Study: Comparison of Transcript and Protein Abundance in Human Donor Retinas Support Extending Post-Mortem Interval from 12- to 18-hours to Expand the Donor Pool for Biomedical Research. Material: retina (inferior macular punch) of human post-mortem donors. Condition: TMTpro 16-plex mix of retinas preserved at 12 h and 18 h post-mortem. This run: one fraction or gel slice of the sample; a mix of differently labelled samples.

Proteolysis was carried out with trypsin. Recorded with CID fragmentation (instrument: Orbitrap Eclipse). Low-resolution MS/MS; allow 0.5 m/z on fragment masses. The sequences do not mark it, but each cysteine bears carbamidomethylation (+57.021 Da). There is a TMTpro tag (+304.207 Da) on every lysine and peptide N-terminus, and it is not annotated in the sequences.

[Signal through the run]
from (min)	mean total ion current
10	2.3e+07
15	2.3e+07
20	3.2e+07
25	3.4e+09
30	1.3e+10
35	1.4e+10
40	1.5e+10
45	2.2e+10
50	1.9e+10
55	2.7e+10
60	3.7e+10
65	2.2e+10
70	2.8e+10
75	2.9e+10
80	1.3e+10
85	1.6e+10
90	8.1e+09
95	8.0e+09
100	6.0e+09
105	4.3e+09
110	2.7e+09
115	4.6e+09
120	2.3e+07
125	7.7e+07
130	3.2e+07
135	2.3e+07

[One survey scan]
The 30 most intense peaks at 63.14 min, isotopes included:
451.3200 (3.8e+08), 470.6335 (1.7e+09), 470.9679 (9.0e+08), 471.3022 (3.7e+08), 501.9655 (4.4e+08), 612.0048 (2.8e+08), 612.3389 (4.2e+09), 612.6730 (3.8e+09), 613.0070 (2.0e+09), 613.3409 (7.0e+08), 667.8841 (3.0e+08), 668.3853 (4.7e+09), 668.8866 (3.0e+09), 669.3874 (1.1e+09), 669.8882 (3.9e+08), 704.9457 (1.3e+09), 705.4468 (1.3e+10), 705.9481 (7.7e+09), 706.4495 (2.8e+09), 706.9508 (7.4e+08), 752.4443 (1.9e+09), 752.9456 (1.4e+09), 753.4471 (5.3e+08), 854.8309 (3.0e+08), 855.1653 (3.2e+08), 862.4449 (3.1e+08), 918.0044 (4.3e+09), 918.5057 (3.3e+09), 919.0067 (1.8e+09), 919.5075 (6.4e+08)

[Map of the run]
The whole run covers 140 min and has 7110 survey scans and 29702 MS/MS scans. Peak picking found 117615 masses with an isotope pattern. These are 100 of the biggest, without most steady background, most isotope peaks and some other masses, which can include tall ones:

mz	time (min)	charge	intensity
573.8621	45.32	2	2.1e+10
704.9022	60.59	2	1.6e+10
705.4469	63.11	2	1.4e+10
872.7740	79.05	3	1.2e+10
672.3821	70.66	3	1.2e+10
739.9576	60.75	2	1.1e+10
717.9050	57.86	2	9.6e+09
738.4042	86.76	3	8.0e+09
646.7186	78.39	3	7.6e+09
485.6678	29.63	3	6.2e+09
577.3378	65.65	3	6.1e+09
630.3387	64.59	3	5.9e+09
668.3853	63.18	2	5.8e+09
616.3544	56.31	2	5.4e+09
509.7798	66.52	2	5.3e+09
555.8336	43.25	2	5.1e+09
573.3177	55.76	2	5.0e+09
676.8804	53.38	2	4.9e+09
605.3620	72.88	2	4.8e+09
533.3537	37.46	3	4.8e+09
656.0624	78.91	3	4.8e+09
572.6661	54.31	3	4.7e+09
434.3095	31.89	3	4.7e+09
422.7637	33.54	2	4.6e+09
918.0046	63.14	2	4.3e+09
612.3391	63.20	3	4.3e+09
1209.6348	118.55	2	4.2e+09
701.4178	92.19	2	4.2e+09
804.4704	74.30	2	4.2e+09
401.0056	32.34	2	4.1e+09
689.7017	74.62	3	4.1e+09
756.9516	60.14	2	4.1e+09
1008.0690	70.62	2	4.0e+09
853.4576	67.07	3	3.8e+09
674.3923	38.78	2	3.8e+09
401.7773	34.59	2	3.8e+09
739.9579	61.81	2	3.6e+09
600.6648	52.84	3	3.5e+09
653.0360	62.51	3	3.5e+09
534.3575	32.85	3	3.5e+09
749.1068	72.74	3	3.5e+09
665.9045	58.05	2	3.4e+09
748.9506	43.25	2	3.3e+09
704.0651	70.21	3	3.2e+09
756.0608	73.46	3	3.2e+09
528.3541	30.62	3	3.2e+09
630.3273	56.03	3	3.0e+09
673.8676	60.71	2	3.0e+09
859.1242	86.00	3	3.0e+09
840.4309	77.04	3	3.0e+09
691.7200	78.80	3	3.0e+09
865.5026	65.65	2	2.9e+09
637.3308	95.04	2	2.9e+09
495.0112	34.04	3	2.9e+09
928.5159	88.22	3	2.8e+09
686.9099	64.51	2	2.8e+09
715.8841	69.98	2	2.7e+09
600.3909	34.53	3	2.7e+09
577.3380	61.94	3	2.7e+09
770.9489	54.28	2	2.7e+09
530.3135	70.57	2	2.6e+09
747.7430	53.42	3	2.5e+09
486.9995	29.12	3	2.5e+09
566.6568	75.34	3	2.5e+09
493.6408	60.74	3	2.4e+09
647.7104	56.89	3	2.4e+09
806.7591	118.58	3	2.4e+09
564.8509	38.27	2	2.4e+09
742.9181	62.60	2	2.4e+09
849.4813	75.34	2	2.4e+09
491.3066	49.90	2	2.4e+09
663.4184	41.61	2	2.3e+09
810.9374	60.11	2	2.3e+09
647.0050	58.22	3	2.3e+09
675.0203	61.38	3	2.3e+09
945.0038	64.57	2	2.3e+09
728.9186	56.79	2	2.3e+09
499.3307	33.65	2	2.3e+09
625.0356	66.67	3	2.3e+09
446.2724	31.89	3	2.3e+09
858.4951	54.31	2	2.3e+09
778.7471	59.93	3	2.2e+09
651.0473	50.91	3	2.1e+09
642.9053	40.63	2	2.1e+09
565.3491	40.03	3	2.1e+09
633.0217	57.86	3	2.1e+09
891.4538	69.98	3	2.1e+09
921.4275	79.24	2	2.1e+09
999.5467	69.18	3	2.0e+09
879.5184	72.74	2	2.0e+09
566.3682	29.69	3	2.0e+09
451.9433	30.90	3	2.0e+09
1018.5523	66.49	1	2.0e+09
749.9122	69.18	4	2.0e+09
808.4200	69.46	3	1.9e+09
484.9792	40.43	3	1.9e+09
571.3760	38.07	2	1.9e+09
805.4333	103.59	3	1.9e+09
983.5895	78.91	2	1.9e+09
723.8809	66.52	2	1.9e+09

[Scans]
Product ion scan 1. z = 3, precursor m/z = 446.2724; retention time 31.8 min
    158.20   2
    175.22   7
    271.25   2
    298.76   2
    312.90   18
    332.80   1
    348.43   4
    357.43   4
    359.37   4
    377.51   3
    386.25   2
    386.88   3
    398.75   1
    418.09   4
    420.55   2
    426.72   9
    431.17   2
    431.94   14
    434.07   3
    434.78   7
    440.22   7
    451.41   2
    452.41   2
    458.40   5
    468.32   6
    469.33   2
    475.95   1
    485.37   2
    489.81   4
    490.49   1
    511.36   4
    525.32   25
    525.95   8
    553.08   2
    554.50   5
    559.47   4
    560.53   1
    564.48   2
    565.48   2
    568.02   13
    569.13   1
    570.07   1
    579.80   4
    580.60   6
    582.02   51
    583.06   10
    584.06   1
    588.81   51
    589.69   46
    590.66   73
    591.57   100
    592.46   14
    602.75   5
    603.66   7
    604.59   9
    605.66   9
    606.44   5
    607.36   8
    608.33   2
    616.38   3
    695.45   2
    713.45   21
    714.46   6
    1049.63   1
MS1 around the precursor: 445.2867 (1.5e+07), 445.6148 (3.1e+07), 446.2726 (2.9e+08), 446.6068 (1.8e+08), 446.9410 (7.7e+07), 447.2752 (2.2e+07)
Top hit: YRPGTVALR
Posterior probability: 99%
Source protein: Histone H3.3 (H3-3A, P84243) (or a close relative)
Fragment annotation:
| m/z | ion |
|---|---|
| 175.22 | y1 |
| 312.90 | b2 2+ |
| 357.43 | y7 2+ |
| 359.37 | y3 |
| 426.72 | y8-H2O 2+ or y8-NH3 2+ |
| 458.40 | y4 |
| 468.32 | b1 |
| 469.33 | b1 isotope |
| 489.81 | b6 2+ |
| 525.32 | b7 2+ |
| 559.47 | y5 |
| 560.53 | y5 isotope |
| 582.02 | b8 2+ |
| 607.36 | b2-NH3 |
| 608.33 | b2-NH3 isotope |
| 616.38 | y6 |
| 695.45 | y7-H2O |
| 713.45 | y7 |
| 714.46 | y7 isotope |
| 1049.63 | b7 |

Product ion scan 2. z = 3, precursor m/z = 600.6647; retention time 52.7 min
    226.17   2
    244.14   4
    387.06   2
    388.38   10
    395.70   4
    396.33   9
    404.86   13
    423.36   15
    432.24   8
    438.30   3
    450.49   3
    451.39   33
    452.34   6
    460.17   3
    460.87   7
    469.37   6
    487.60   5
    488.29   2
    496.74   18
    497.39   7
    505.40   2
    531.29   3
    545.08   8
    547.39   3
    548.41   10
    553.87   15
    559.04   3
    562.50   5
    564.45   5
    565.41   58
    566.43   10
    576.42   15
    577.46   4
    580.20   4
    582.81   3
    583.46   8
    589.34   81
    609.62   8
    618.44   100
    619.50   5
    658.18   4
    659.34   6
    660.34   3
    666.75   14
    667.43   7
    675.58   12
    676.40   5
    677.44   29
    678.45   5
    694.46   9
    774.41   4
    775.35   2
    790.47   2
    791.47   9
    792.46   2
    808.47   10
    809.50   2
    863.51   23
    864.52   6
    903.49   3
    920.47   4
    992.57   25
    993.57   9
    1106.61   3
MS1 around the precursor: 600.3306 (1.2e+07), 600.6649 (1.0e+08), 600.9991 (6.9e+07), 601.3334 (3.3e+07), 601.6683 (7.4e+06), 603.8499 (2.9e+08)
Top hit: SLATWENENK
Posterior probability: 99%
Source protein: Cellular retinoic acid-binding protein 1 (CRABP1, P29762)
Fragment annotation:
| m/z | ion |
|---|---|
| 226.17 | y1 2+ |
| 404.86 | y4 2+ |
| 423.36 | b5-H2O 2+ |
| 432.24 | b5 2+ |
| 451.39 | y1 |
| 452.34 | y1 isotope |
| 469.37 | y5 2+ |
| 496.74 | b6 2+ |
| 505.40 | b2 |
| 547.39 | y2-H2O |
| 548.41 | a3 or y2-NH3 |
| 562.50 | y6 2+ |
| 565.41 | y2 |
| 566.43 | y2 isotope |
| 576.42 | b3 |
| 577.46 | b3 isotope |
| 609.62 | b8-H2O 2+ |
| 618.44 | b8 2+ |
| 675.58 | b9 2+ |
| 677.44 | b4 |
| 678.45 | b4 isotope |
| 694.46 | y3 |
| 790.47 | y4-H2O |
| 791.47 | y4-NH3 |
| 792.46 | y4-NH3 isotope |
| 808.47 | y4 |
| 809.50 | y4 isotope |
| 863.51 | b5 |
| 864.52 | b5 isotope |
| 920.47 | y5-NH3 |
| 992.57 | b6 |
| 993.57 | b6 isotope |
| 1106.61 | b7 |

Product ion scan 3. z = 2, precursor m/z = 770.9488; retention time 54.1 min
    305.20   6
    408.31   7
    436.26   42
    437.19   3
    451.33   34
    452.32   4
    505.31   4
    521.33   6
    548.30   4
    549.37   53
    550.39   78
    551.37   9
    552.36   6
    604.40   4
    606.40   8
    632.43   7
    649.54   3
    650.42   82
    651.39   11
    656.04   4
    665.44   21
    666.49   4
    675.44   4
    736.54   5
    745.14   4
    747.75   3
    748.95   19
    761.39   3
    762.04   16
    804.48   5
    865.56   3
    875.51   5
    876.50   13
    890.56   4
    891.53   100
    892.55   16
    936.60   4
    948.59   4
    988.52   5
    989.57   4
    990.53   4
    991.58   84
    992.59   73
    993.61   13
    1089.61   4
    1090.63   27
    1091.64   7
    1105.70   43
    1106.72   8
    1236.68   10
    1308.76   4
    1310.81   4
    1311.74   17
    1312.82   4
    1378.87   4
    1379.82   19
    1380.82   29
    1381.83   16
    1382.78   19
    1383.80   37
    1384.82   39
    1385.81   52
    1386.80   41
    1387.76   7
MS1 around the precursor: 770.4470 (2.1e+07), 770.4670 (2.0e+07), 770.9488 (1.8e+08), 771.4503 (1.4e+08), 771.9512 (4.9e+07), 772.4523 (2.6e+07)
Top hit: MITPEDVK
Posterior probability: 99%
Source protein: Recoverin (RCVRN, P35243)
Fragment annotation:
| m/z | ion |
|---|---|
| 408.31 | a1 |
| 436.26 | b1 |
| 437.19 | b1 isotope |
| 451.33 | y1 |
| 452.32 | y1 isotope |
| 521.33 | a2 |
| 549.37 | b2 |
| 550.39 | y2 |
| 551.37 | y2 isotope |
| 632.43 | b3-H2O |
| 650.42 | b3 |
| 651.39 | b3 isotope |
| 665.44 | y3 |
| 666.49 | y3 isotope |
| 762.04 | precursor-H2O 2+ |
| 876.50 | b5 |
| 891.53 | y5 |
| 892.55 | y5 isotope |
| 991.58 | b6 |
| 992.59 | y6 |
| 993.61 | y6 isotope |
| 1090.63 | b7 |
| 1091.64 | b7 isotope |
| 1105.70 | y7 |
| 1106.72 | y7 isotope |

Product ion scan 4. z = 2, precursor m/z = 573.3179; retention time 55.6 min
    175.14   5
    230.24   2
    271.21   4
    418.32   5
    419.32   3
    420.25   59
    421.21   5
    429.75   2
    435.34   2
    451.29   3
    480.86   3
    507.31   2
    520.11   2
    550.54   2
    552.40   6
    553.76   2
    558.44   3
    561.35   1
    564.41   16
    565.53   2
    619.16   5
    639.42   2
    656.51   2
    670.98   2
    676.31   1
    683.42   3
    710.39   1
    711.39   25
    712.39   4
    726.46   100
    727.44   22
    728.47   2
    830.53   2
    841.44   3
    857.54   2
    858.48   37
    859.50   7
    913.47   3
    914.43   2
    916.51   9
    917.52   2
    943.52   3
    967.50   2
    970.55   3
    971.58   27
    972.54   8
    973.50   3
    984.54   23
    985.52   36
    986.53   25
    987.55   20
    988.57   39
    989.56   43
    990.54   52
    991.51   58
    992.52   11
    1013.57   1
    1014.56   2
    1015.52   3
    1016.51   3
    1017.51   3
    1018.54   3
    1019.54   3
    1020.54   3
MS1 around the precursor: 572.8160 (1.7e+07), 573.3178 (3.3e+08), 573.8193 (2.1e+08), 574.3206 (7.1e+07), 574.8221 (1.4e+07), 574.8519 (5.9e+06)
Top hit: DSGFFLR
Posterior probability: 99%
Source protein: Retinaldehyde-binding protein 1 (RLBP1, P12271)
Fragment annotation:
| m/z | ion |
|---|---|
| 175.14 | y1 |
| 271.21 | y2-NH3 |
| 418.32 | y3-NH3 |
| 420.25 | b1 |
| 421.21 | b1 isotope |
| 435.34 | y3 |
| 507.31 | b2 |
| 639.42 | y5 |
| 683.42 | a4 |
| 711.39 | b4 |
| 712.39 | b4 isotope |
| 726.46 | y6 |
| 727.44 | y6 isotope |
| 830.53 | a5 |
| 858.48 | b5 |
| 859.50 | b5 isotope |
| 943.52 | a6 |
| 971.58 | b6 |
| 972.54 | b6 isotope |

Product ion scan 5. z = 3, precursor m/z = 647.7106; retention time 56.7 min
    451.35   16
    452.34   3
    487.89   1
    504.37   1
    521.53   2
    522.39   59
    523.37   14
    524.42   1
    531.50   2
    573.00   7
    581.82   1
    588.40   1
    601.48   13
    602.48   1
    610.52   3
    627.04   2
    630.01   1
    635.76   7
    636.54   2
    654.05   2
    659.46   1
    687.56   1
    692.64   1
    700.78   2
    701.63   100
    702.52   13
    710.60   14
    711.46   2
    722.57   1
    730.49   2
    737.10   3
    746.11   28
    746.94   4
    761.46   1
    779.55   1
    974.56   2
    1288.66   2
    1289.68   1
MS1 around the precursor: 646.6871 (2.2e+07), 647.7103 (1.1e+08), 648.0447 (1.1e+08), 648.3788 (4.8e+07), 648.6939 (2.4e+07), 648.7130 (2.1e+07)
Top hit: GILAADESTGSIAK
Posterior probability: 99%
Source protein: Fructose-bisphosphate aldolase A (ALDOA, P04075)
Fragment annotation:
| m/z | ion |
|---|---|
| 451.35 | y1 |
| 452.34 | y1 isotope |
| 522.39 | y2 |
| 523.37 | y2 isotope |
| 573.00 | b9-H2O 2+ |
| 601.48 | b10-H2O 2+ |
| 610.52 | b10 2+ |
| 654.05 | b11 2+ |
| 701.63 | b12-H2O 2+ |
| 710.60 | b12 2+ |
| 737.10 | b13-H2O 2+ |
| 746.11 | b13 2+ |
| 974.56 | b7 |

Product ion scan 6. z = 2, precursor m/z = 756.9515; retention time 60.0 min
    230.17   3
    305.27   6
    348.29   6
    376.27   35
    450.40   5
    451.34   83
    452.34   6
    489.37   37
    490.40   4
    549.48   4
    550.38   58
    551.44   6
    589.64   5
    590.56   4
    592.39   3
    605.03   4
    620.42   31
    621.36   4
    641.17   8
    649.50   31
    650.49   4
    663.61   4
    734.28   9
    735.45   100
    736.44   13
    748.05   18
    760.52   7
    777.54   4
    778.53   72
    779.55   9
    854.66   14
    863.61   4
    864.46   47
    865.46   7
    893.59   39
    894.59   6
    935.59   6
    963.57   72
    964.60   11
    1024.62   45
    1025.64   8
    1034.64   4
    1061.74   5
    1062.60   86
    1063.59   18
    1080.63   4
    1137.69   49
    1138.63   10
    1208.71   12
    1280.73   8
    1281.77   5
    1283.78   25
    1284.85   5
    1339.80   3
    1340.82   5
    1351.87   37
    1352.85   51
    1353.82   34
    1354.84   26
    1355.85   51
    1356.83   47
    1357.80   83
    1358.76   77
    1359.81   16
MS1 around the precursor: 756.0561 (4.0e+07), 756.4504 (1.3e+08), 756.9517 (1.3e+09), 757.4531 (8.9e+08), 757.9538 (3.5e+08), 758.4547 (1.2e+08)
Top hit: ALMDEVVK
Posterior probability: 99%
Source protein: Phosphoglycerate kinase 1 (PGK1, P00558)
Fragment annotation:
| m/z | ion |
|---|---|
| 348.29 | a1 |
| 376.27 | b1 |
| 451.34 | y1 |
| 452.34 | y1 isotope |
| 489.37 | b2 |
| 490.40 | b2 isotope |
| 550.38 | y2 |
| 551.44 | y2 isotope |
| 592.39 | a3 |
| 620.42 | b3 |
| 621.36 | b3 isotope |
| 649.50 | y3 |
| 650.49 | y3 isotope |
| 735.45 | b4 |
| 736.44 | b4 isotope |
| 748.05 | precursor-H2O 2+ |
| 760.52 | y4-H2O |
| 778.53 | y4 |
| 779.55 | y4 isotope |
| 864.46 | b5 |
| 865.46 | b5 isotope |
| 893.59 | y5 |
| 894.59 | y5 isotope |
| 935.59 | a6 |
| 963.57 | b6 |
| 964.60 | b6 isotope |
| 1024.62 | y6 |
| 1025.64 | y6 isotope |
| 1034.64 | a7 |
| 1062.60 | b7 |
| 1063.59 | b7 isotope |
| 1137.69 | y7 |
| 1138.63 | y7 isotope |

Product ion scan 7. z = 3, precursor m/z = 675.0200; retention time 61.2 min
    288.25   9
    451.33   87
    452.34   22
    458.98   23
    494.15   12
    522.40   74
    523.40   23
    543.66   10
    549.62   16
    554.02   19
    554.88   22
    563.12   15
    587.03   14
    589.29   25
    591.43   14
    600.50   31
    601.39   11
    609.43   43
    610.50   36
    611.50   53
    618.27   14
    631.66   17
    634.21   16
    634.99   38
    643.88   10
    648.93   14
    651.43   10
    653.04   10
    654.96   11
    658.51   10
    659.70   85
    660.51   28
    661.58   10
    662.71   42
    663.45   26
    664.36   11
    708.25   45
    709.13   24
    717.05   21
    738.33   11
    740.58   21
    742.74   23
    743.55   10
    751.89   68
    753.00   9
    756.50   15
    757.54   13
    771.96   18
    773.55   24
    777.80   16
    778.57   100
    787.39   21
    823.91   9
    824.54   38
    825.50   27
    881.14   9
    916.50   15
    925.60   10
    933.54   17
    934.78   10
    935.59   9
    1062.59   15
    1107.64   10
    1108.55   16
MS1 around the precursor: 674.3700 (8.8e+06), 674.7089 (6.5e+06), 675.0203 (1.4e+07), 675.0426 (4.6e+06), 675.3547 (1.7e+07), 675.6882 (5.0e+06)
Top hit: YQIDPDACFSAK
Posterior probability: 99%
Source protein: Non-selective voltage-gated ion channel VDAC1 (VDAC1, P21796)
Fragment annotation:
| m/z | ion |
|---|---|
| 451.33 | y1 |
| 452.34 | y1 isotope |
| 458.98 | y5 2+ |
| 522.40 | y2 |
| 523.40 | y2 isotope |
| 591.43 | y3-H2O or y8-H2O 2+ |
| 600.50 | y8 2+ |
| 609.43 | y3 |
| 708.25 | b9 2+ |
| 756.50 | y4 |
| 778.57 | y11 2+ |
| 824.54 | b4 |
| 916.50 | y5 |
| 1107.64 | b7 |

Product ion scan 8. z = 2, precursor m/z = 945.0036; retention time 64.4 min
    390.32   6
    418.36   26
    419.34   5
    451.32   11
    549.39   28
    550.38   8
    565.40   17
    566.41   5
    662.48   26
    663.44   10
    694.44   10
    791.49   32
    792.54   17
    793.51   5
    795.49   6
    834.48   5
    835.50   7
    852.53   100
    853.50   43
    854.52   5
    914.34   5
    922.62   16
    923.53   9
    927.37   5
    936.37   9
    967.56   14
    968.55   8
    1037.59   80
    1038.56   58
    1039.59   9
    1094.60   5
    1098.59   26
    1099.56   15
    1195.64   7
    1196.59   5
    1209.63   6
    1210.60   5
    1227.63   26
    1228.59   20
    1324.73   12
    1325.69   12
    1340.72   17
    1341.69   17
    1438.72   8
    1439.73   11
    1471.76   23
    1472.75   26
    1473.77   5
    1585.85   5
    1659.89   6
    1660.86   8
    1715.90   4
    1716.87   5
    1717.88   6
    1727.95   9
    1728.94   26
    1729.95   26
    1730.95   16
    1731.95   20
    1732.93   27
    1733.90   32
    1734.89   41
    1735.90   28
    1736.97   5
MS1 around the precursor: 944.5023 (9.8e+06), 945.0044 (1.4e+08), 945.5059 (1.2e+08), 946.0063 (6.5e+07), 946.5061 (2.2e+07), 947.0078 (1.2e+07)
Top hit: LMIEMDGTENK
Posterior probability: 99%
Source protein: Alpha-enolase (ENO1, P06733)
Fragment annotation:
| m/z | ion |
|---|---|
| 390.32 | a1 |
| 418.36 | b1 |
| 419.34 | b1 isotope |
| 451.32 | y1 |
| 549.39 | b2 |
| 550.38 | b2 isotope |
| 565.40 | y2 |
| 566.41 | y2 isotope |
| 662.48 | b3 |
| 663.44 | b3 isotope |
| 694.44 | y3 |
| 791.49 | b4 |
| 792.54 | b4 isotope |
| 795.49 | y4 |
| 834.48 | y5-H2O |
| 835.50 | y5-NH3 |
| 852.53 | y5 |
| 853.50 | y5 isotope |
| 922.62 | b5 |
| 923.53 | b5 isotope |
| 936.37 | precursor-H2O 2+ |
| 967.56 | y6 |
| 968.55 | y6 isotope |
| 1037.59 | b6 |
| 1038.56 | b6 isotope |
| 1094.60 | b7 |
| 1098.59 | y7 |
| 1099.56 | y7 isotope |
| 1195.64 | b8 |
| 1196.59 | b8 isotope |
| 1209.63 | y8-H2O |
| 1227.63 | y8 |
| 1228.59 | y8 isotope |
| 1324.73 | b9 |
| 1325.69 | b9 isotope |
| 1340.72 | y9 |
| 1341.69 | y9 isotope |
| 1438.72 | b10 |
| 1471.76 | y10 |
| 1472.75 | y10 isotope |

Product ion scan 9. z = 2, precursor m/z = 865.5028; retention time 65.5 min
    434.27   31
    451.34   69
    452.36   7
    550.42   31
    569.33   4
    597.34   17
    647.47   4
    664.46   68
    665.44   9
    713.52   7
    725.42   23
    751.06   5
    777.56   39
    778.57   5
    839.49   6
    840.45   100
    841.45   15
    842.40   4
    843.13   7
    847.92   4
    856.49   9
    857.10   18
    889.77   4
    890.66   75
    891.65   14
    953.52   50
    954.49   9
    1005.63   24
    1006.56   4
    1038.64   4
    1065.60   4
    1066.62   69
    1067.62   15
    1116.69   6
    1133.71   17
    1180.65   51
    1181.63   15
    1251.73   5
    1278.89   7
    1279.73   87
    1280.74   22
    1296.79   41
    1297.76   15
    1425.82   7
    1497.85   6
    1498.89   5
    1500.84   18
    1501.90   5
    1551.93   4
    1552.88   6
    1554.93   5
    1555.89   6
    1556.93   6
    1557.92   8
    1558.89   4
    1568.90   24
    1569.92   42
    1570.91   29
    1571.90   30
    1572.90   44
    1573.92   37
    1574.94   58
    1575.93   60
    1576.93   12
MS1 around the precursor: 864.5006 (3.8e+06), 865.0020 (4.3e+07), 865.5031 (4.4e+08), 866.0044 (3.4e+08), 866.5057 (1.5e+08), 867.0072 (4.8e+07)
Top hit: EYQDLLNVK
Posterior probability: 99%
Source protein: Vimentin (VIM, P08670) (or a close relative)
Fragment annotation:
| m/z | ion |
|---|---|
| 434.27 | b1 |
| 451.34 | y1 |
| 452.36 | y1 isotope |
| 550.42 | y2 |
| 569.33 | a2 |
| 597.34 | b2 |
| 647.47 | y3-NH3 |
| 664.46 | y3 |
| 665.44 | y3 isotope |
| 725.42 | b3 |
| 777.56 | y4 |
| 778.57 | y4 isotope |
| 840.45 | b4 |
| 841.45 | b4 isotope |
| 856.49 | precursor-H2O 2+ |
| 890.66 | y5 |
| 891.65 | y5 isotope |
| 953.52 | b5 |
| 954.49 | b5 isotope |
| 1005.63 | y6 |
| 1006.56 | y6 isotope |
| 1038.64 | a6 |
| 1066.62 | b6 |
| 1067.62 | b6 isotope |
| 1116.69 | y7-NH3 |
| 1133.71 | y7 |
| 1180.65 | b7 |
| 1181.63 | b7 isotope |
| 1251.73 | a8 |
| 1278.89 | y8-H2O |
| 1279.73 | b8 |
| 1280.74 | b8 isotope |
| 1296.79 | y8 |
| 1297.76 | y8 isotope |

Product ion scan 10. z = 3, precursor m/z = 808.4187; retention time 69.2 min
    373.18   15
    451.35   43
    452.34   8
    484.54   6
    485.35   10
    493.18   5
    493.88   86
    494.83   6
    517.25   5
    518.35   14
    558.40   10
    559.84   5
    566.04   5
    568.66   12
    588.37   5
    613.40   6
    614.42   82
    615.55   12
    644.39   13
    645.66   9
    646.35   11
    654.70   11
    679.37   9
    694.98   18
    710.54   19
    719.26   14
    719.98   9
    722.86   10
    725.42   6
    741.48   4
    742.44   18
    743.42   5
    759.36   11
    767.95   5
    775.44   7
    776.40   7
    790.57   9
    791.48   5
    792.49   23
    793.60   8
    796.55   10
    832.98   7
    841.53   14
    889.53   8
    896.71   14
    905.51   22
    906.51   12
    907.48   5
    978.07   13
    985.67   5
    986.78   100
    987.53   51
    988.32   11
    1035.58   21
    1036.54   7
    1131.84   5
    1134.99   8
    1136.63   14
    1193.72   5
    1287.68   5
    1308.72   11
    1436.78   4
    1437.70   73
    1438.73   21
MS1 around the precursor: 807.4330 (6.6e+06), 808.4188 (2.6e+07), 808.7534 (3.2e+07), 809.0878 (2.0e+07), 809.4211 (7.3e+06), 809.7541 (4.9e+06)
Top hit: TCLLNETGDEPFQYK
Posterior probability: 99%
Source protein: Glutamine synthetase (GLUL, P15104)
Fragment annotation:
| m/z | ion |
|---|---|
| 451.35 | y1 |
| 452.34 | y1 isotope |
| 493.88 | y5 2+ |
| 518.35 | b6 2+ |
| 558.40 | y6 2+ |
| 559.84 | b7-H2O 2+ |
| 568.66 | b7 2+ |
| 588.37 | b8-H2O 2+ |
| 614.42 | y2 |
| 615.55 | y2 isotope |
| 644.39 | y8 2+ |
| 654.70 | b9 2+ |
| 679.37 | b3 |
| 694.98 | y9 2+ |
| 710.54 | b10-H2O 2+ |
| 719.26 | b10 2+ |
| 725.42 | y3-NH3 |
| 742.44 | y3 |
| 743.42 | y3 isotope |
| 767.95 | b11 2+ |
| 792.49 | b4 |
| 793.60 | b4 isotope |
| 841.53 | b12 2+ |
| 889.53 | y4 |
| 896.71 | b13-H2O 2+ |
| 905.51 | b13 2+ |
| 978.07 | b14-H2O 2+ |
| 986.78 | y5 or b14 2+ |
| 1035.58 | b6 |
| 1036.54 | b6 isotope |
| 1136.63 | b7 |
| 1193.72 | b8 |
| 1287.68 | y8 |
| 1308.72 | b9 |
| 1437.70 | b10 |
| 1438.73 | b10 isotope |

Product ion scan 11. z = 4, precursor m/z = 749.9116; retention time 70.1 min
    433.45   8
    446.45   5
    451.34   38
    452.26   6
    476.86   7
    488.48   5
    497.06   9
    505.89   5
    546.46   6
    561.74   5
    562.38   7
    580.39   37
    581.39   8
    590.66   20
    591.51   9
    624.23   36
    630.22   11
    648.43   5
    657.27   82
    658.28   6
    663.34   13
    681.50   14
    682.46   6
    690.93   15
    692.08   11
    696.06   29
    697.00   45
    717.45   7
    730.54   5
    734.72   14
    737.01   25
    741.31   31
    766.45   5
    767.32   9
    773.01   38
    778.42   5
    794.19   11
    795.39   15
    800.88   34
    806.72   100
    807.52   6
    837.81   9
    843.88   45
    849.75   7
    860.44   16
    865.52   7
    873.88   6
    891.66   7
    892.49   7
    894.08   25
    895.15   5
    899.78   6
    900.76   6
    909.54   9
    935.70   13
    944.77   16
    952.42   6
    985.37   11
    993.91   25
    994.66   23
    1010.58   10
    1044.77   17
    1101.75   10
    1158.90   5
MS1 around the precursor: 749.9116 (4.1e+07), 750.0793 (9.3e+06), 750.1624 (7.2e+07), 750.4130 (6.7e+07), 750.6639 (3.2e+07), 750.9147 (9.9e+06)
Top hit: EIYFHGEPIPVTVTVTNNTEK
Posterior probability: 99%
Source protein: S-arrestin (SAG, P10523)
Fragment annotation:
| m/z | ion |
|---|---|
| 451.34 | y1 |
| 452.26 | y1 isotope |
| 505.89 | y6 2+ |
| 562.38 | y2-H2O |
| 580.39 | y2 |
| 581.39 | y2 isotope |
| 663.34 | y3-H2O |
| 681.50 | y3 |
| 696.06 | b9 2+ |
| 778.42 | y4-NH3 |
| 794.19 | b11 2+ |
| 795.39 | y4 |
| 860.44 | y13 2+ |
| 892.49 | y5-NH3 |
| 894.08 | b13 2+ |
| 909.54 | y5 |
| 935.70 | b14-H2O 2+ |
| 944.77 | b14 2+ |
| 1010.58 | y6 |
| 1044.77 | b16 2+ |
| 1101.75 | b17 2+ |
| 1158.90 | b18 2+ |

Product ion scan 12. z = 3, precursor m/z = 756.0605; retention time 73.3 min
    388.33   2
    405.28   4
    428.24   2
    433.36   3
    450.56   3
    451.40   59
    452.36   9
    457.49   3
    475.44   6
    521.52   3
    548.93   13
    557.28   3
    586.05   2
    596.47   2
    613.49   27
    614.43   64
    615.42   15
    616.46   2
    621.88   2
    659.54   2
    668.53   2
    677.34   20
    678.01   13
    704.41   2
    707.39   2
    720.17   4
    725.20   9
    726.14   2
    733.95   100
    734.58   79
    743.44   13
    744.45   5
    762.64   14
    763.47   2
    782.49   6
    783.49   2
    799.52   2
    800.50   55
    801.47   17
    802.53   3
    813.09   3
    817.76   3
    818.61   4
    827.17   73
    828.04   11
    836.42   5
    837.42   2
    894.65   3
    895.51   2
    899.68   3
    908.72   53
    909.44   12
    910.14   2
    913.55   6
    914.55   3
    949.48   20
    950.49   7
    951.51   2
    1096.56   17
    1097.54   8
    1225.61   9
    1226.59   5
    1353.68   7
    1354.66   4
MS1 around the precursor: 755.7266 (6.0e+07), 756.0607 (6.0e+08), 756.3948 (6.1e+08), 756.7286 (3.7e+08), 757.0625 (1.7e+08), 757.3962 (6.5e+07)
Top hit: QNCELFEQLGEYK
Posterior probability: 99%
Source protein: Albumin (ALB, P02768)
Fragment annotation:
| m/z | ion |
|---|---|
| 405.28 | a1 |
| 451.40 | y1 |
| 452.36 | y1 isotope |
| 457.49 | y5 2+ |
| 521.52 | y6 2+ |
| 548.93 | b6 2+ |
| 586.05 | y7 2+ |
| 613.49 | b7 2+ |
| 614.43 | y2 |
| 615.42 | y2 isotope |
| 659.54 | y8 2+ |
| 668.53 | b8-H2O 2+ |
| 677.34 | b8 2+ |
| 707.39 | b3 |
| 733.95 | b9 2+ |
| 743.44 | y3 |
| 744.45 | y3 isotope |
| 762.64 | b10 2+ |
| 782.49 | y4-H2O |
| 783.49 | y4-H2O isotope |
| 800.50 | y4 |
| 801.47 | y4 isotope |
| 827.17 | b11 2+ |
| 836.42 | b4 |
| 837.42 | b4 isotope |
| 908.72 | b12 2+ |
| 913.55 | y5 |
| 914.55 | y5 isotope |
| 949.48 | b5 |
| 950.49 | b5 isotope |
| 1096.56 | b6 |
| 1097.54 | b6 isotope |
| 1225.61 | b7 |
| 1226.59 | b7 isotope |
| 1353.68 | b8 |
| 1354.66 | b8 isotope |

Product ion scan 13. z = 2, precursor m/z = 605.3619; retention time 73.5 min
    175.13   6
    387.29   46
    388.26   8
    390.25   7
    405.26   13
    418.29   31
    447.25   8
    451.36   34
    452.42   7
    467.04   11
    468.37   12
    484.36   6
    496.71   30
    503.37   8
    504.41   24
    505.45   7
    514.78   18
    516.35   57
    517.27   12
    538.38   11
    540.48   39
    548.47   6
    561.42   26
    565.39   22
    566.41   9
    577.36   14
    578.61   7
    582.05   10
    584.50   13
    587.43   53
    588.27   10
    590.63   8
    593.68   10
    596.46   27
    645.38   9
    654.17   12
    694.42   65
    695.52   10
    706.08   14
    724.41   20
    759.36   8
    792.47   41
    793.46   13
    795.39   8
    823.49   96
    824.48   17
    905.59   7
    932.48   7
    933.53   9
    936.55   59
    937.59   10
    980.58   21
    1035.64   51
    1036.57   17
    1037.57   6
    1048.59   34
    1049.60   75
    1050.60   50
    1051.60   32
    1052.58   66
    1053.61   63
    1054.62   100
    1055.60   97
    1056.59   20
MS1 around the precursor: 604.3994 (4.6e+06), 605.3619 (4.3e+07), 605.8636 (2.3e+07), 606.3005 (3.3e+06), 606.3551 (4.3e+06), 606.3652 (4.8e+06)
Top hit: LFEELVR
Posterior probability: 99%
Source protein: a variant or close relative of Pyruvate kinase PKM (PKM, P14618)
Fragment annotation:
| m/z | ion |
|---|---|
| 175.13 | y1 |
| 387.29 | y3 |
| 388.26 | y3 isotope |
| 390.25 | a1 |
| 418.29 | b1 |
| 516.35 | y4 |
| 517.27 | y4 isotope |
| 565.39 | b2 |
| 566.41 | b2 isotope |
| 596.46 | precursor-H2O 2+ |
| 645.38 | y5 |
| 694.42 | b3 |
| 695.52 | b3 isotope |
| 792.47 | y6 |
| 793.46 | y6 isotope |
| 823.49 | b4 |
| 824.48 | b4 isotope |
| 936.55 | b5 |
| 937.59 | b5 isotope |
| 1035.64 | b6 |
| 1036.57 | b6 isotope |

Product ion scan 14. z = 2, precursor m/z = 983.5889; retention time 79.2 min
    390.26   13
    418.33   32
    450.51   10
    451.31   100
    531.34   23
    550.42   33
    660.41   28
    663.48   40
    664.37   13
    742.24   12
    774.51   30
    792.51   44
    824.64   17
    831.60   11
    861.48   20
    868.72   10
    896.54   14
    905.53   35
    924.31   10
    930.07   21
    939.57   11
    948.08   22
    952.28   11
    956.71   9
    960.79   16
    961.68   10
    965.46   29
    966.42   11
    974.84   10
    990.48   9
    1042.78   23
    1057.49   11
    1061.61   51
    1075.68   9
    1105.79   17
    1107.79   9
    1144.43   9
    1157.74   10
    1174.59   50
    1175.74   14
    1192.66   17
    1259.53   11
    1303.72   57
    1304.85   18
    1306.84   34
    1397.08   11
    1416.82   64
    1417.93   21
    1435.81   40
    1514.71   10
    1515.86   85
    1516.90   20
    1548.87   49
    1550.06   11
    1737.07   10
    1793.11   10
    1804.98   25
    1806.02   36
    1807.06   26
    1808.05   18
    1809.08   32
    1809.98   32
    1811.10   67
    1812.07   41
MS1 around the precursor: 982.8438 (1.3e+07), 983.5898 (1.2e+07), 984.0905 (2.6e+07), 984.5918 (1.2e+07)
Top hit: ILENSEALELVK
Posterior probability: 99%
Source protein: Gamma-enolase (ENO2, P09104)
Fragment annotation:
| m/z | ion |
|---|---|
| 390.26 | a1 |
| 418.33 | b1 |
| 451.31 | y1 |
| 531.34 | b2 |
| 550.42 | y2 |
| 660.41 | b3 |
| 663.48 | y3 |
| 664.37 | y3 isotope |
| 774.51 | b4 |
| 792.51 | y4 |
| 861.48 | b5 |
| 905.53 | y5 |
| 974.84 | precursor-H2O 2+ |
| 990.48 | b6 |
| 1061.61 | b7 |
| 1105.79 | y7 |
| 1157.74 | b8-NH3 |
| 1174.59 | b8 |
| 1192.66 | y8 |
| 1303.72 | b9 |
| 1304.85 | b9 isotope |
| 1306.84 | y9 |
| 1416.82 | b10 |
| 1417.93 | b10 isotope |
| 1435.81 | y10 |
| 1515.86 | b11 |
| 1516.90 | b11 isotope |
| 1548.87 | y11 |
| 1550.06 | y11 isotope |

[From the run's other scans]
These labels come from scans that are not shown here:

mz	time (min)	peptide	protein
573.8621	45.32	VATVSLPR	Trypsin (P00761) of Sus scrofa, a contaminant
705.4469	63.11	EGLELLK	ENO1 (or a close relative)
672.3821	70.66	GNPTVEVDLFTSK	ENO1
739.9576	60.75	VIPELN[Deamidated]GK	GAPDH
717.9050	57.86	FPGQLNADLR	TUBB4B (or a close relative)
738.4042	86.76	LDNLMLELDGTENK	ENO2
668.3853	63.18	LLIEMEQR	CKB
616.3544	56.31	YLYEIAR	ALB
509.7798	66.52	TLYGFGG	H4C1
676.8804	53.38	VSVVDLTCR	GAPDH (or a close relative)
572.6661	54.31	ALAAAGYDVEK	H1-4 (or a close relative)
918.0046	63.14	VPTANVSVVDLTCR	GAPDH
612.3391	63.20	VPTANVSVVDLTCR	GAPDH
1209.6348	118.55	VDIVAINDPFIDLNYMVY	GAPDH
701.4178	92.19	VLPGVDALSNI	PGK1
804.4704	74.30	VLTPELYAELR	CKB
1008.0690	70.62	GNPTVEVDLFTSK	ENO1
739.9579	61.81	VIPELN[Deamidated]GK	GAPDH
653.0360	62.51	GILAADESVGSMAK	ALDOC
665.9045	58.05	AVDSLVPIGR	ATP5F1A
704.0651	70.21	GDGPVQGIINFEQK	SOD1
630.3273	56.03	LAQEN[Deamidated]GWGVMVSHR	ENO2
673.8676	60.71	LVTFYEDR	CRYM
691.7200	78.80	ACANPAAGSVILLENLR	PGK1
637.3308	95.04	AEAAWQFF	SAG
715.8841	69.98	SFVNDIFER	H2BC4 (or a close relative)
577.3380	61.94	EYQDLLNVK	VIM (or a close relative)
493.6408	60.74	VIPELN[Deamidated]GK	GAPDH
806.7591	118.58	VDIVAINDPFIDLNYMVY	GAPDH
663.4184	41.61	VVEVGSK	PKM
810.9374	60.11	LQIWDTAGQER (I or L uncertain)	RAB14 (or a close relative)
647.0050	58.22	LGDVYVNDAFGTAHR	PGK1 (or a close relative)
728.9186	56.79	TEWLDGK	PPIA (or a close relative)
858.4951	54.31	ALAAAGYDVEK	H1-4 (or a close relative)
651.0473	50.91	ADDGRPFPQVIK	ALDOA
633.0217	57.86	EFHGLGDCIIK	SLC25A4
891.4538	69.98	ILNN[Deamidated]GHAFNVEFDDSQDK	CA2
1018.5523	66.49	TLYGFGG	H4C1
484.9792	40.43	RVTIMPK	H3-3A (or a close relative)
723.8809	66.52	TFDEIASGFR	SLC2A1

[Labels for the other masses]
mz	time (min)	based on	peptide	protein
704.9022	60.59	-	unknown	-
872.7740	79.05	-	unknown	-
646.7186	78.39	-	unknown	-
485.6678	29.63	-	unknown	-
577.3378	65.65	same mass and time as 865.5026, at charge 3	EYQDLLNVK	VIM (or a close relative)
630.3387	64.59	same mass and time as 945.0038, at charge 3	LMIEMDGTENK	ENO1
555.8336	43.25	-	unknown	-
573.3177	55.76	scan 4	DSGFFLR	RLBP1
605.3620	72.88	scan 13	LFEELVR	a variant or close relative of PKM
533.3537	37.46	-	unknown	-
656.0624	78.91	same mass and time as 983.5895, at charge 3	ILENSEALELVK	ENO2
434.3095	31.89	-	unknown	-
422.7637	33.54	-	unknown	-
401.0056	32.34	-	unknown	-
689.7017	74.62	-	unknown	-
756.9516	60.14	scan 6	ALMDEVVK	PGK1
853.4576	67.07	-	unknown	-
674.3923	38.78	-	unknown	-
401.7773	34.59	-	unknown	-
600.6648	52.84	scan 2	SLATWENENK	CRABP1
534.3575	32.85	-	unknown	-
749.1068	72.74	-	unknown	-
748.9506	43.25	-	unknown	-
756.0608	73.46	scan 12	QNCELFEQLGEYK	ALB
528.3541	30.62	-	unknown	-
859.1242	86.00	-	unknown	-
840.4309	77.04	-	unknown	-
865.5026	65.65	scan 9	EYQDLLNVK	VIM (or a close relative)
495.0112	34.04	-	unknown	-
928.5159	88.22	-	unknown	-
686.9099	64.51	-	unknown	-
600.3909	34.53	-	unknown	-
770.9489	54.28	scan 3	MITPEDVK	RCVRN
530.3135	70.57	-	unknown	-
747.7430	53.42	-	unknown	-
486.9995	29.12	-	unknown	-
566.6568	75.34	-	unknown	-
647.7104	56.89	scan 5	GILAADESTGSIAK	ALDOA
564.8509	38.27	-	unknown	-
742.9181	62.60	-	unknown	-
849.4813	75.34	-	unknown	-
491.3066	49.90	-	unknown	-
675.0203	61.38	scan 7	YQIDPDACFSAK	VDAC1
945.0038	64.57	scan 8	LMIEMDGTENK	ENO1
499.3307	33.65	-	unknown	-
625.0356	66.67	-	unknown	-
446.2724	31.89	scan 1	YRPGTVALR	H3-3A (or a close relative)
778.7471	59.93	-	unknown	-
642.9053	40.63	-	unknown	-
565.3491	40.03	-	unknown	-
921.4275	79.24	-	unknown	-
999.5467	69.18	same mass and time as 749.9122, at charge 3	EIYFHGEPIPVTVTVTNNTEK	SAG
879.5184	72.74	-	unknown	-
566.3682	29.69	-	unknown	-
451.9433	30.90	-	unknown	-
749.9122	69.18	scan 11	EIYFHGEPIPVTVTVTNNTEK	SAG
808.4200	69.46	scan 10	TCLLNETGDEPFQYK	GLUL
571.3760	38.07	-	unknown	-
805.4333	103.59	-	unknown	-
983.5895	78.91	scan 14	ILENSEALELVK	ENO2

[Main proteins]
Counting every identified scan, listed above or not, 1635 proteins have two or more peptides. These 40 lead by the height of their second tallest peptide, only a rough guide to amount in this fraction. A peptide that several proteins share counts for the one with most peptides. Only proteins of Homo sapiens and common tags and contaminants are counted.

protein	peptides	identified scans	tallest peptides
Glyceraldehyde-3-phosphate dehydrogenase (GAPDH, P04406)	31	144	1.1e+10 4.9e+09 4.3e+09
Creatine kinase B-type (CKB, P12277)	19	28	5.8e+09 4.2e+09 1.5e+09
Phosphoglycerate kinase 1 (PGK1, P00558)	21	48	4.2e+09 4.1e+09 3.0e+09
Alpha-enolase (ENO1, P06733)	25	76	1.4e+10 4.0e+09 2.3e+09
Albumin (ALB, P02768)	26	71	5.4e+09 3.6e+09 3.2e+09
Histone H2AX (H2AX, P16104)	6	8	6.8e+09 3.6e+09 1.1e+08
Gamma-enolase (ENO2, P09104)	21	76	8.0e+09 3.0e+09 1.9e+09
Retinaldehyde-binding protein 1 (RLBP1, P12271)	11	37	5.0e+09 3.0e+09 1.8e+09
Pyruvate kinase PKM (PKM, P14618)	28	96	4.8e+09 2.3e+09 2.0e+09
Fructose-bisphosphate aldolase A (ALDOA, P04075)	11	17	2.4e+09 2.1e+09 2.7e+08
S-arrestin (SAG, P10523)	25	55	2.9e+09 2.0e+09 1.8e+09
Recoverin (RCVRN, P35243)	6	28	2.7e+09 1.9e+09 1.1e+09
Histone H4 (H4C1, P62805)	7	13	5.3e+09 1.9e+09 5.1e+08
Histone H3.3 (H3-3A, P84243) (or a close relative)	4	4	2.3e+09 1.9e+09 1.8e+07
Vimentin (VIM, P08670)	15	42	2.9e+09 1.8e+09 1.3e+09
Non-selective voltage-gated ion channel VDAC1 (VDAC1, P21796)	12	18	2.3e+09 1.8e+09 8.3e+08
Retinol-binding protein 3 (RBP3, P10745)	26	47	1.8e+09 1.6e+09 1.2e+09
ATP synthase F(1) complex subunit alpha, mitochondrial (ATP5F1A, P25705)	23	37	3.4e+09 1.6e+09 4.7e+08
Ketimine reductase mu-crystallin (CRYM, Q14894)	6	10	3.0e+09 1.4e+09 7.8e+08
Peptidyl-prolyl cis-trans isomerase A (PPIA, P62937)	7	11	2.3e+09 1.3e+09 5.0e+08
Histone H1.4 (H1-4, P10412)	12	17	2.3e+09 1.2e+09 1.0e+09
Glutamine synthetase (GLUL, P15104)	16	49	1.9e+09 1.1e+09 9.8e+08
Cellular retinoic acid-binding protein 1 (CRABP1, P29762)	7	12	3.5e+09 1.1e+09 4.5e+08
Dihydropyrimidinase-related protein 2 (DPYSL2, Q16555)	13	55	1.1e+09 1.0e+09 3.7e+08
Tubulin beta-4B chain (TUBB4B, P68371)	25	36	9.6e+09 1.0e+09 9.9e+08
Histone H2B type 1-C/E/F/G/I (H2BC4, P62807) (or a close relative)	12	16	2.7e+09 1.0e+09 1.6e+08
Malate dehydrogenase, cytoplasmic (MDH1, P40925)	11	16	1.2e+09 1.0e+09 1.6e+08
Tubulin alpha-1A chain (TUBA1A, Q71U36) (or a close relative)	30	212	1.9e+09 9.6e+08 6.2e+08
Heat shock cognate 71 kDa protein (HSPA8, P11142)	20	49	2.6e+09 9.1e+08 7.0e+08
ADP/ATP translocase 1 (SLC25A4, P12235)	12	14	2.1e+09 8.9e+08 6.9e+08
L-lactate dehydrogenase A chain (LDHA, P00338)	11	13	1.1e+09 8.4e+08 2.5e+08
Heat shock protein HSP 90-alpha (HSP90AA1, P07900)	20	27	9.2e+08 7.8e+08 2.9e+08
Cofilin-1 (CFL1, P23528)	8	12	8.5e+08 7.7e+08 1.1e+08
Transaldolase (TALDO1, P37837)	6	10	1.4e+09 7.0e+08 8.4e+07
Hemoglobin subunit alpha (HBA1, P69905)	5	6	9.6e+08 6.9e+08 2.2e+07
Carbonic anhydrase 2 (CA2, P00918)	9	26	2.1e+09 6.8e+08 1.9e+08
Peroxiredoxin-2 (PRDX2, P32119)	4	6	1.3e+09 6.7e+08 1.1e+08
Guanine nucleotide-binding protein G(t) subunit alpha-1 (GNAT1, P11488)	10	18	1.4e+09 6.4e+08 4.3e+08
Phosphopentomutase (PGM2, Q96G03)	17	18	7.4e+08 6.0e+08 4.2e+08
Sodium/potassium-transporting ATPase subunit alpha-3 (ATP1A3, P13637)	29	36	1.3e+09 5.7e+08 5.3e+08

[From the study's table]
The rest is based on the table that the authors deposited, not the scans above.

**Proteins of human post-mortem retina (inferior macula) preserved 12 hours after death (rows 1–320 of 6098)**

Retinas from deceased human donors were sampled with a punch taken just below the fovea, from eyes kept cold in moist chambers and frozen 12 hours after death. The study asked whether extending the time from death to preservation harms the molecular content of donor retinas used for research. Proteins were digested, and the peptides were labelled with tandem mass tags and measured by mass spectrometry.

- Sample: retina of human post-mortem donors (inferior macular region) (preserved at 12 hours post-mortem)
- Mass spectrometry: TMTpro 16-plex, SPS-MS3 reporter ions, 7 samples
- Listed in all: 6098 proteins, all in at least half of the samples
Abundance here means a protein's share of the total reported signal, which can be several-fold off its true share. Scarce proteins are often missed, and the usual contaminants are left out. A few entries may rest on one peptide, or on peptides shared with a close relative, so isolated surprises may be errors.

| rank | gene name | abundance (%) |
| --- | --- | --- |
| 1 | GAPDH | 3.3 |
| 2 | H4C1 | 2.4 |
| 3 | CKB | 2 |
| 4 | ENO1 | 1.6 |
| 5 | PKM | 1.5 |
| 6 | SAG | 1.3 |
| 7 | TUBA1C | 1 |
| 8 | RBP3 | 0.99 |
| 9 | PGK1 | 0.83 |
| 10 | TALDO1 | 0.71 |
| 11 | VIM | 0.63 |
| 12 | SPTAN1 | 0.63 |
| 13 | ENO2 | 0.55 |
| 14 | TPI1 | 0.5 |
| 15 | LDHA | 0.49 |
| 16 | MAP1B | 0.49 |
| 17 | CLTC | 0.49 |
| 18 | ALDOC | 0.44 |
| 19 | ATP5F1A | 0.43 |
| 20 | DYNC1H1 | 0.42 |
| 21 | CA2 | 0.41 |
| 22 | RHO | 0.41 |
| 23 | CRABP1 | 0.39 |
| 24 | RLBP1 | 0.38 |
| 25 | VDAC1 | 0.38 |
| 26 | SPTBN1 | 0.37 |
| 27 | HSPA8 | 0.33 |
| 28 | DPYSL2 | 0.33 |
| 29 | EPB41L2 | 0.32 |
| 30 | PYGL | 0.31 |
| 31 | HBA1 | 0.3 |
| 32 | PRKDC | 0.3 |
| 33 | GOT2 | 0.29 |
| 34 | ALDOA | 0.29 |
| 35 | ATP5F1B | 0.29 |
| 36 | NCAM1 | 0.28 |
| 37 | GPI | 0.28 |
| 38 | CRYAA | 0.28 |
| 39 | HNRNPU | 0.27 |
| 40 | PGAM1 | 0.27 |
| 41 | ATP1A3 | 0.27 |
| 42 | HSP90AA1 | 0.26 |
| 43 | PARK7 | 0.25 |
| 44 | RCVRN | 0.25 |
| 45 | YWHAE | 0.24 |
| 46 | TKT | 0.24 |
| 47 | PRDX1 | 0.23 |
| 48 | RPS27A | 0.23 |
| 49 | SOD1 | 0.23 |
| 50 | NSF | 0.23 |
| 51 | AGL | 0.22 |
| 52 | GLUL | 0.22 |
| 53 | PPIA | 0.22 |
| 54 | PGM2 | 0.22 |
| 55 | MAP4 | 0.22 |
| 56 | ALDH9A1 | 0.21 |
| 57 | HMGA1 | 0.21 |
| 58 | ACTB | 0.21 |
| 59 | STXBP1 | 0.21 |
| 60 | CRMP1 | 0.21 |
| 61 | RTN4 | 0.21 |
| 62 | CCT8 | 0.2 |
| 63 | HK1 | 0.2 |
| 64 | GNAO1 | 0.2 |
| 65 | DPYSL3 | 0.2 |
| 66 | GNAT1 | 0.2 |
| 67 | MAP2 | 0.19 |
| 68 | TF | 0.19 |
| 69 | HSPD1 | 0.19 |
| 70 | GNB1 | 0.19 |
| 71 | VDAC2 | 0.19 |
| 72 | PYGB | 0.19 |
| 73 | HSPA9 | 0.19 |
| 74 | PFKM | 0.19 |
| 75 | PLEC | 0.18 |
| 76 | HNRNPL | 0.18 |
| 77 | PDC | 0.17 |
| 78 | TUBB4B | 0.17 |
| 79 | PRPH2 | 0.17 |
| 80 | ANXA6 | 0.17 |
| 81 | PEBP1 | 0.17 |
| 82 | ARR3 | 0.17 |
| 83 | TCP1 | 0.16 |
| 84 | ESD | 0.16 |
| 85 | CNDP2 | 0.16 |
| 86 | HBB | 0.16 |
| 87 | HMGB2 | 0.16 |
| 88 | LMNB2 | 0.16 |
| 89 | EEF1A1 | 0.16 |
| 90 | XRCC5 | 0.16 |
| 91 | HNRNPA2B1 | 0.15 |
| 92 | HSPA1A | 0.15 |
| 93 | DDX1 | 0.15 |
| 94 | ACO2 | 0.15 |
| 95 | ATP6V1A | 0.15 |
| 96 | PDE6A | 0.15 |
| 97 | PFN1 | 0.15 |
| 98 | MACROH2A1 | 0.15 |
| 99 | CANX | 0.15 |
| 100 | CKMT1A | 0.15 |
| 101 | DDAH1 | 0.14 |
| 102 | PRDX6 | 0.14 |
| 103 | XRCC6 | 0.14 |
| 104 | NCL | 0.14 |
| 105 | SLC2A1 | 0.14 |
| 106 | MDH1 | 0.14 |
| 107 | CRYAB | 0.14 |
| 108 | HNRNPM | 0.14 |
| 109 | LDHB | 0.14 |
| 110 | TPP2 | 0.14 |
| 111 | LRPPRC | 0.14 |
| 112 | CRYM | 0.13 |
| 113 | HSP90B1 | 0.13 |
| 114 | CADM1 | 0.13 |
| 115 | ANXA5 | 0.13 |
| 116 | HSPA5 | 0.13 |
| 117 | SYT1 | 0.13 |
| 118 | PFKP | 0.13 |
| 119 | PPA1 | 0.13 |
| 120 | CTSD | 0.13 |
| 121 | PGD | 0.13 |
| 122 | FH | 0.13 |
| 123 | GFAP | 0.13 |
| 124 | HSPA4 | 0.13 |
| 125 | ATP1A1 | 0.13 |
| 126 | SCRN1 | 0.12 |
| 127 | STMN1 | 0.12 |
| 128 | AKAP12 | 0.12 |
| 129 | CAND1 | 0.12 |
| 130 | AHNAK | 0.12 |
| 131 | ANP32A | 0.12 |
| 132 | GANAB | 0.12 |
| 133 | IMPG1 | 0.12 |
| 134 | PRPF8 | 0.12 |
| 135 | PARP1 | 0.12 |
| 136 | SERPINA1 | 0.12 |
| 137 | CCT3 | 0.12 |
| 138 | DPYSL4 | 0.12 |
| 139 | DHX9 | 0.12 |
| 140 | UBA1 | 0.12 |
| 141 | HP1BP3 | 0.12 |
| 142 | CCT5 | 0.12 |
| 143 | PRDX2 | 0.12 |
| 144 | EEF2 | 0.12 |
| 145 | AARS1 | 0.12 |
| 146 | MACF1 | 0.12 |
| 147 | DPYSL5 | 0.12 |
| 148 | MDH2 | 0.11 |
| 149 | IMPG2 | 0.11 |
| 150 | STIP1 | 0.11 |
| 151 | CFL1 | 0.11 |
| 152 | GSTP1 | 0.11 |
| 153 | VCP | 0.11 |
| 154 | CS | 0.11 |
| 155 | ATP6V1B2 | 0.11 |
| 156 | CCT7 | 0.11 |
| 157 | NME1 | 0.11 |
| 158 | GSN | 0.11 |
| 159 | GUK1 | 0.11 |
| 160 | SLC25A3 | 0.11 |
| 161 | CAP1 | 0.11 |
| 162 | ABCA4 | 0.1 |
| 163 | ANK2 | 0.1 |
| 164 | LMNB1 | 0.1 |
| 165 | NPEPPS | 0.1 |
| 166 | SNRNP200 | 0.1 |
| 167 | CCT2 | 0.1 |
| 168 | IMMT | 0.1 |
| 169 | CROCC | 0.099 |
| 170 | NEFL | 0.098 |
| 171 | PDIA3 | 0.097 |
| 172 | GOT1 | 0.097 |
| 173 | HNRNPR | 0.097 |
| 174 | RAN | 0.097 |
| 175 | KTN1 | 0.097 |
| 176 | AHNAK2 | 0.097 |
| 177 | GDI1 | 0.097 |
| 178 | BSG | 0.096 |
| 179 | ATP6V1C1 | 0.096 |
| 180 | NONO | 0.096 |
| 181 | UBA6 | 0.096 |
| 182 | CCT6A | 0.095 |
| 183 | PACSIN1 | 0.095 |
| 184 | AIFM1 | 0.095 |
| 185 | MATR3 | 0.094 |
| 186 | RTCB | 0.094 |
| 187 | TUBB | 0.094 |
| 188 | UCHL1 | 0.094 |
| 189 | HNRNPK | 0.094 |
| 190 | ADH5 | 0.093 |
| 191 | MYO6 | 0.093 |
| 192 | ACLY | 0.092 |
| 193 | HMGB1 | 0.091 |
| 194 | PFKL | 0.09 |
| 195 | CALR | 0.09 |
| 196 | SFPQ | 0.089 |
| 197 | P4HB | 0.089 |
| 198 | SOD2 | 0.088 |
| 199 | NEFM | 0.088 |
| 200 | TOP2B | 0.088 |
| 201 | PNP | 0.088 |
| 202 | FSCN1 | 0.088 |
| 203 | GLUD1 | 0.087 |
| 204 | UQCRC1 | 0.087 |
| 205 | ATP5PO | 0.087 |
| 206 | APEX1 | 0.087 |
| 207 | A2M | 0.087 |
| 208 | MYH9 | 0.087 |
| 209 | EEF1G | 0.086 |
| 210 | ABAT | 0.086 |
| 211 | UQCRC2 | 0.085 |
| 212 | ATP5PD | 0.085 |
| 213 | LAP3 | 0.085 |
| 214 | NDUFS1 | 0.084 |
| 215 | EPB41L3 | 0.084 |
| 216 | FLNA | 0.084 |
| 217 | ME1 | 0.084 |
| 218 | COX4I1 | 0.084 |
| 219 | ILF3 | 0.084 |
| 220 | H3-3A | 0.083 |
| 221 | AIPL1 | 0.083 |
| 222 | CADPS | 0.081 |
| 223 | PGM1 | 0.08 |
| 224 | HNRNPA1 | 0.08 |
| 225 | LGALS1 | 0.079 |
| 226 | WDR1 | 0.079 |
| 227 | PDE6B | 0.077 |
| 228 | CCT4 | 0.077 |
| 229 | AHCY | 0.077 |
| 230 | YWHAZ | 0.076 |
| 231 | TOMM70 | 0.075 |
| 232 | PPP2R1A | 0.075 |
| 233 | XPO1 | 0.075 |
| 234 | TRIM28 | 0.075 |
| 235 | NNT | 0.074 |
| 236 | FABP7 | 0.074 |
| 237 | ROM1 | 0.074 |
| 238 | TUFM | 0.074 |
| 239 | GLOD4 | 0.074 |
| 240 | HSPA12A | 0.074 |
| 241 | FKBP4 | 0.073 |
| 242 | GLO1 | 0.073 |
| 243 | BASP1 | 0.073 |
| 244 | ATP5PB | 0.073 |
| 245 | ST13 | 0.073 |
| 246 | MYH10 | 0.073 |
| 247 | ETFA | 0.072 |
| 248 | HADHA | 0.072 |
| 249 | SSB | 0.071 |
| 250 | PCMT1 | 0.071 |
| 251 | PDCD6IP | 0.07 |
| 252 | RPS10 | 0.07 |
| 253 | RDH12 | 0.069 |
| 254 | H2AX | 0.069 |
| 255 | SLC25A4 | 0.069 |
| 256 | MYO5A | 0.069 |
| 257 | MECP2 | 0.068 |
| 258 | AK1 | 0.068 |
| 259 | ACTN4 | 0.068 |
| 260 | EPRS1 | 0.068 |
| 261 | TARS1 | 0.068 |
| 262 | DDB1 | 0.068 |
| 263 | MAP1A | 0.068 |
| 264 | VAT1L | 0.067 |
| 265 | GSTM3 | 0.067 |
| 266 | HSPA4L | 0.067 |
| 267 | MPP2 | 0.066 |
| 268 | SEPTIN7 | 0.066 |
| 269 | SF3B1 | 0.066 |
| 270 | DST | 0.065 |
| 271 | DNM1 | 0.065 |
| 272 | HNRNPUL2 | 0.065 |
| 273 | ALDH2 | 0.064 |
| 274 | QDPR | 0.064 |
| 275 | MT-CO2 | 0.064 |
| 276 | DARS1 | 0.064 |
| 277 | LTA4H | 0.064 |
| 278 | HYOU1 | 0.062 |
| 279 | NPM1 | 0.062 |
| 280 | DSTN | 0.062 |
| 281 | DLG4 | 0.06 |
| 282 | KPNB1 | 0.06 |
| 283 | ALDH7A1 | 0.06 |
| 284 | ATP6V1H | 0.06 |
| 285 | SPTBN2 | 0.06 |
| 286 | ALDH6A1 | 0.06 |
| 287 | AP2M1 | 0.06 |
| 288 | DDX39B | 0.06 |
| 289 | RPS23 | 0.06 |
| 290 | AP2B1 | 0.059 |
| 291 | SLC25A22 | 0.059 |
| 292 | NDUFS3 | 0.059 |
| 293 | SEPTIN4 | 0.059 |
| 294 | OGDH | 0.058 |
| 295 | ADD3 | 0.058 |
| 296 | CKAP4 | 0.058 |
| 297 | C4A | 0.057 |
| 298 | TUBB2A | 0.057 |
| 299 | SLC25A24 | 0.057 |
| 300 | DLD | 0.057 |
| 301 | RAP1GDS1 | 0.057 |
| 302 | ILF2 | 0.057 |
| 303 | RTN1 | 0.057 |
| 304 | PSMD1 | 0.057 |
| 305 | PSMD2 | 0.057 |
| 306 | PVALB | 0.057 |
| 307 | COX5B | 0.057 |
| 308 | MAP6 | 0.056 |
| 309 | INA | 0.056 |
| 310 | ERLIN2 | 0.056 |
| 311 | TXN | 0.056 |
| 312 | MSN | 0.056 |
| 313 | NDUFS2 | 0.056 |
| 314 | LONP1 | 0.055 |
| 315 | EPHX1 | 0.055 |
| 316 | YWHAG | 0.055 |
| 317 | ECHS1 | 0.055 |
| 318 | BCAP31 | 0.055 |
| 319 | PDHA1 | 0.055 |
| 320 | IDH1 | 0.055 |

Photoreceptor phototransduction proteins (S-arrestin, rhodopsin, recoverin) and retinoid carriers (the visual-cycle proteins RBP3 and RLBP1, and CRABP1) rank near the top, alongside many glycolytic enzymes such as GAPDH, enolases, pyruvate kinase and PGK1, reflecting the retina's heavy reliance on glycolysis. Hemoglobin alpha comes from blood retained in the tissue. Alpha-crystallin A is made in retina, but some may also come from lens.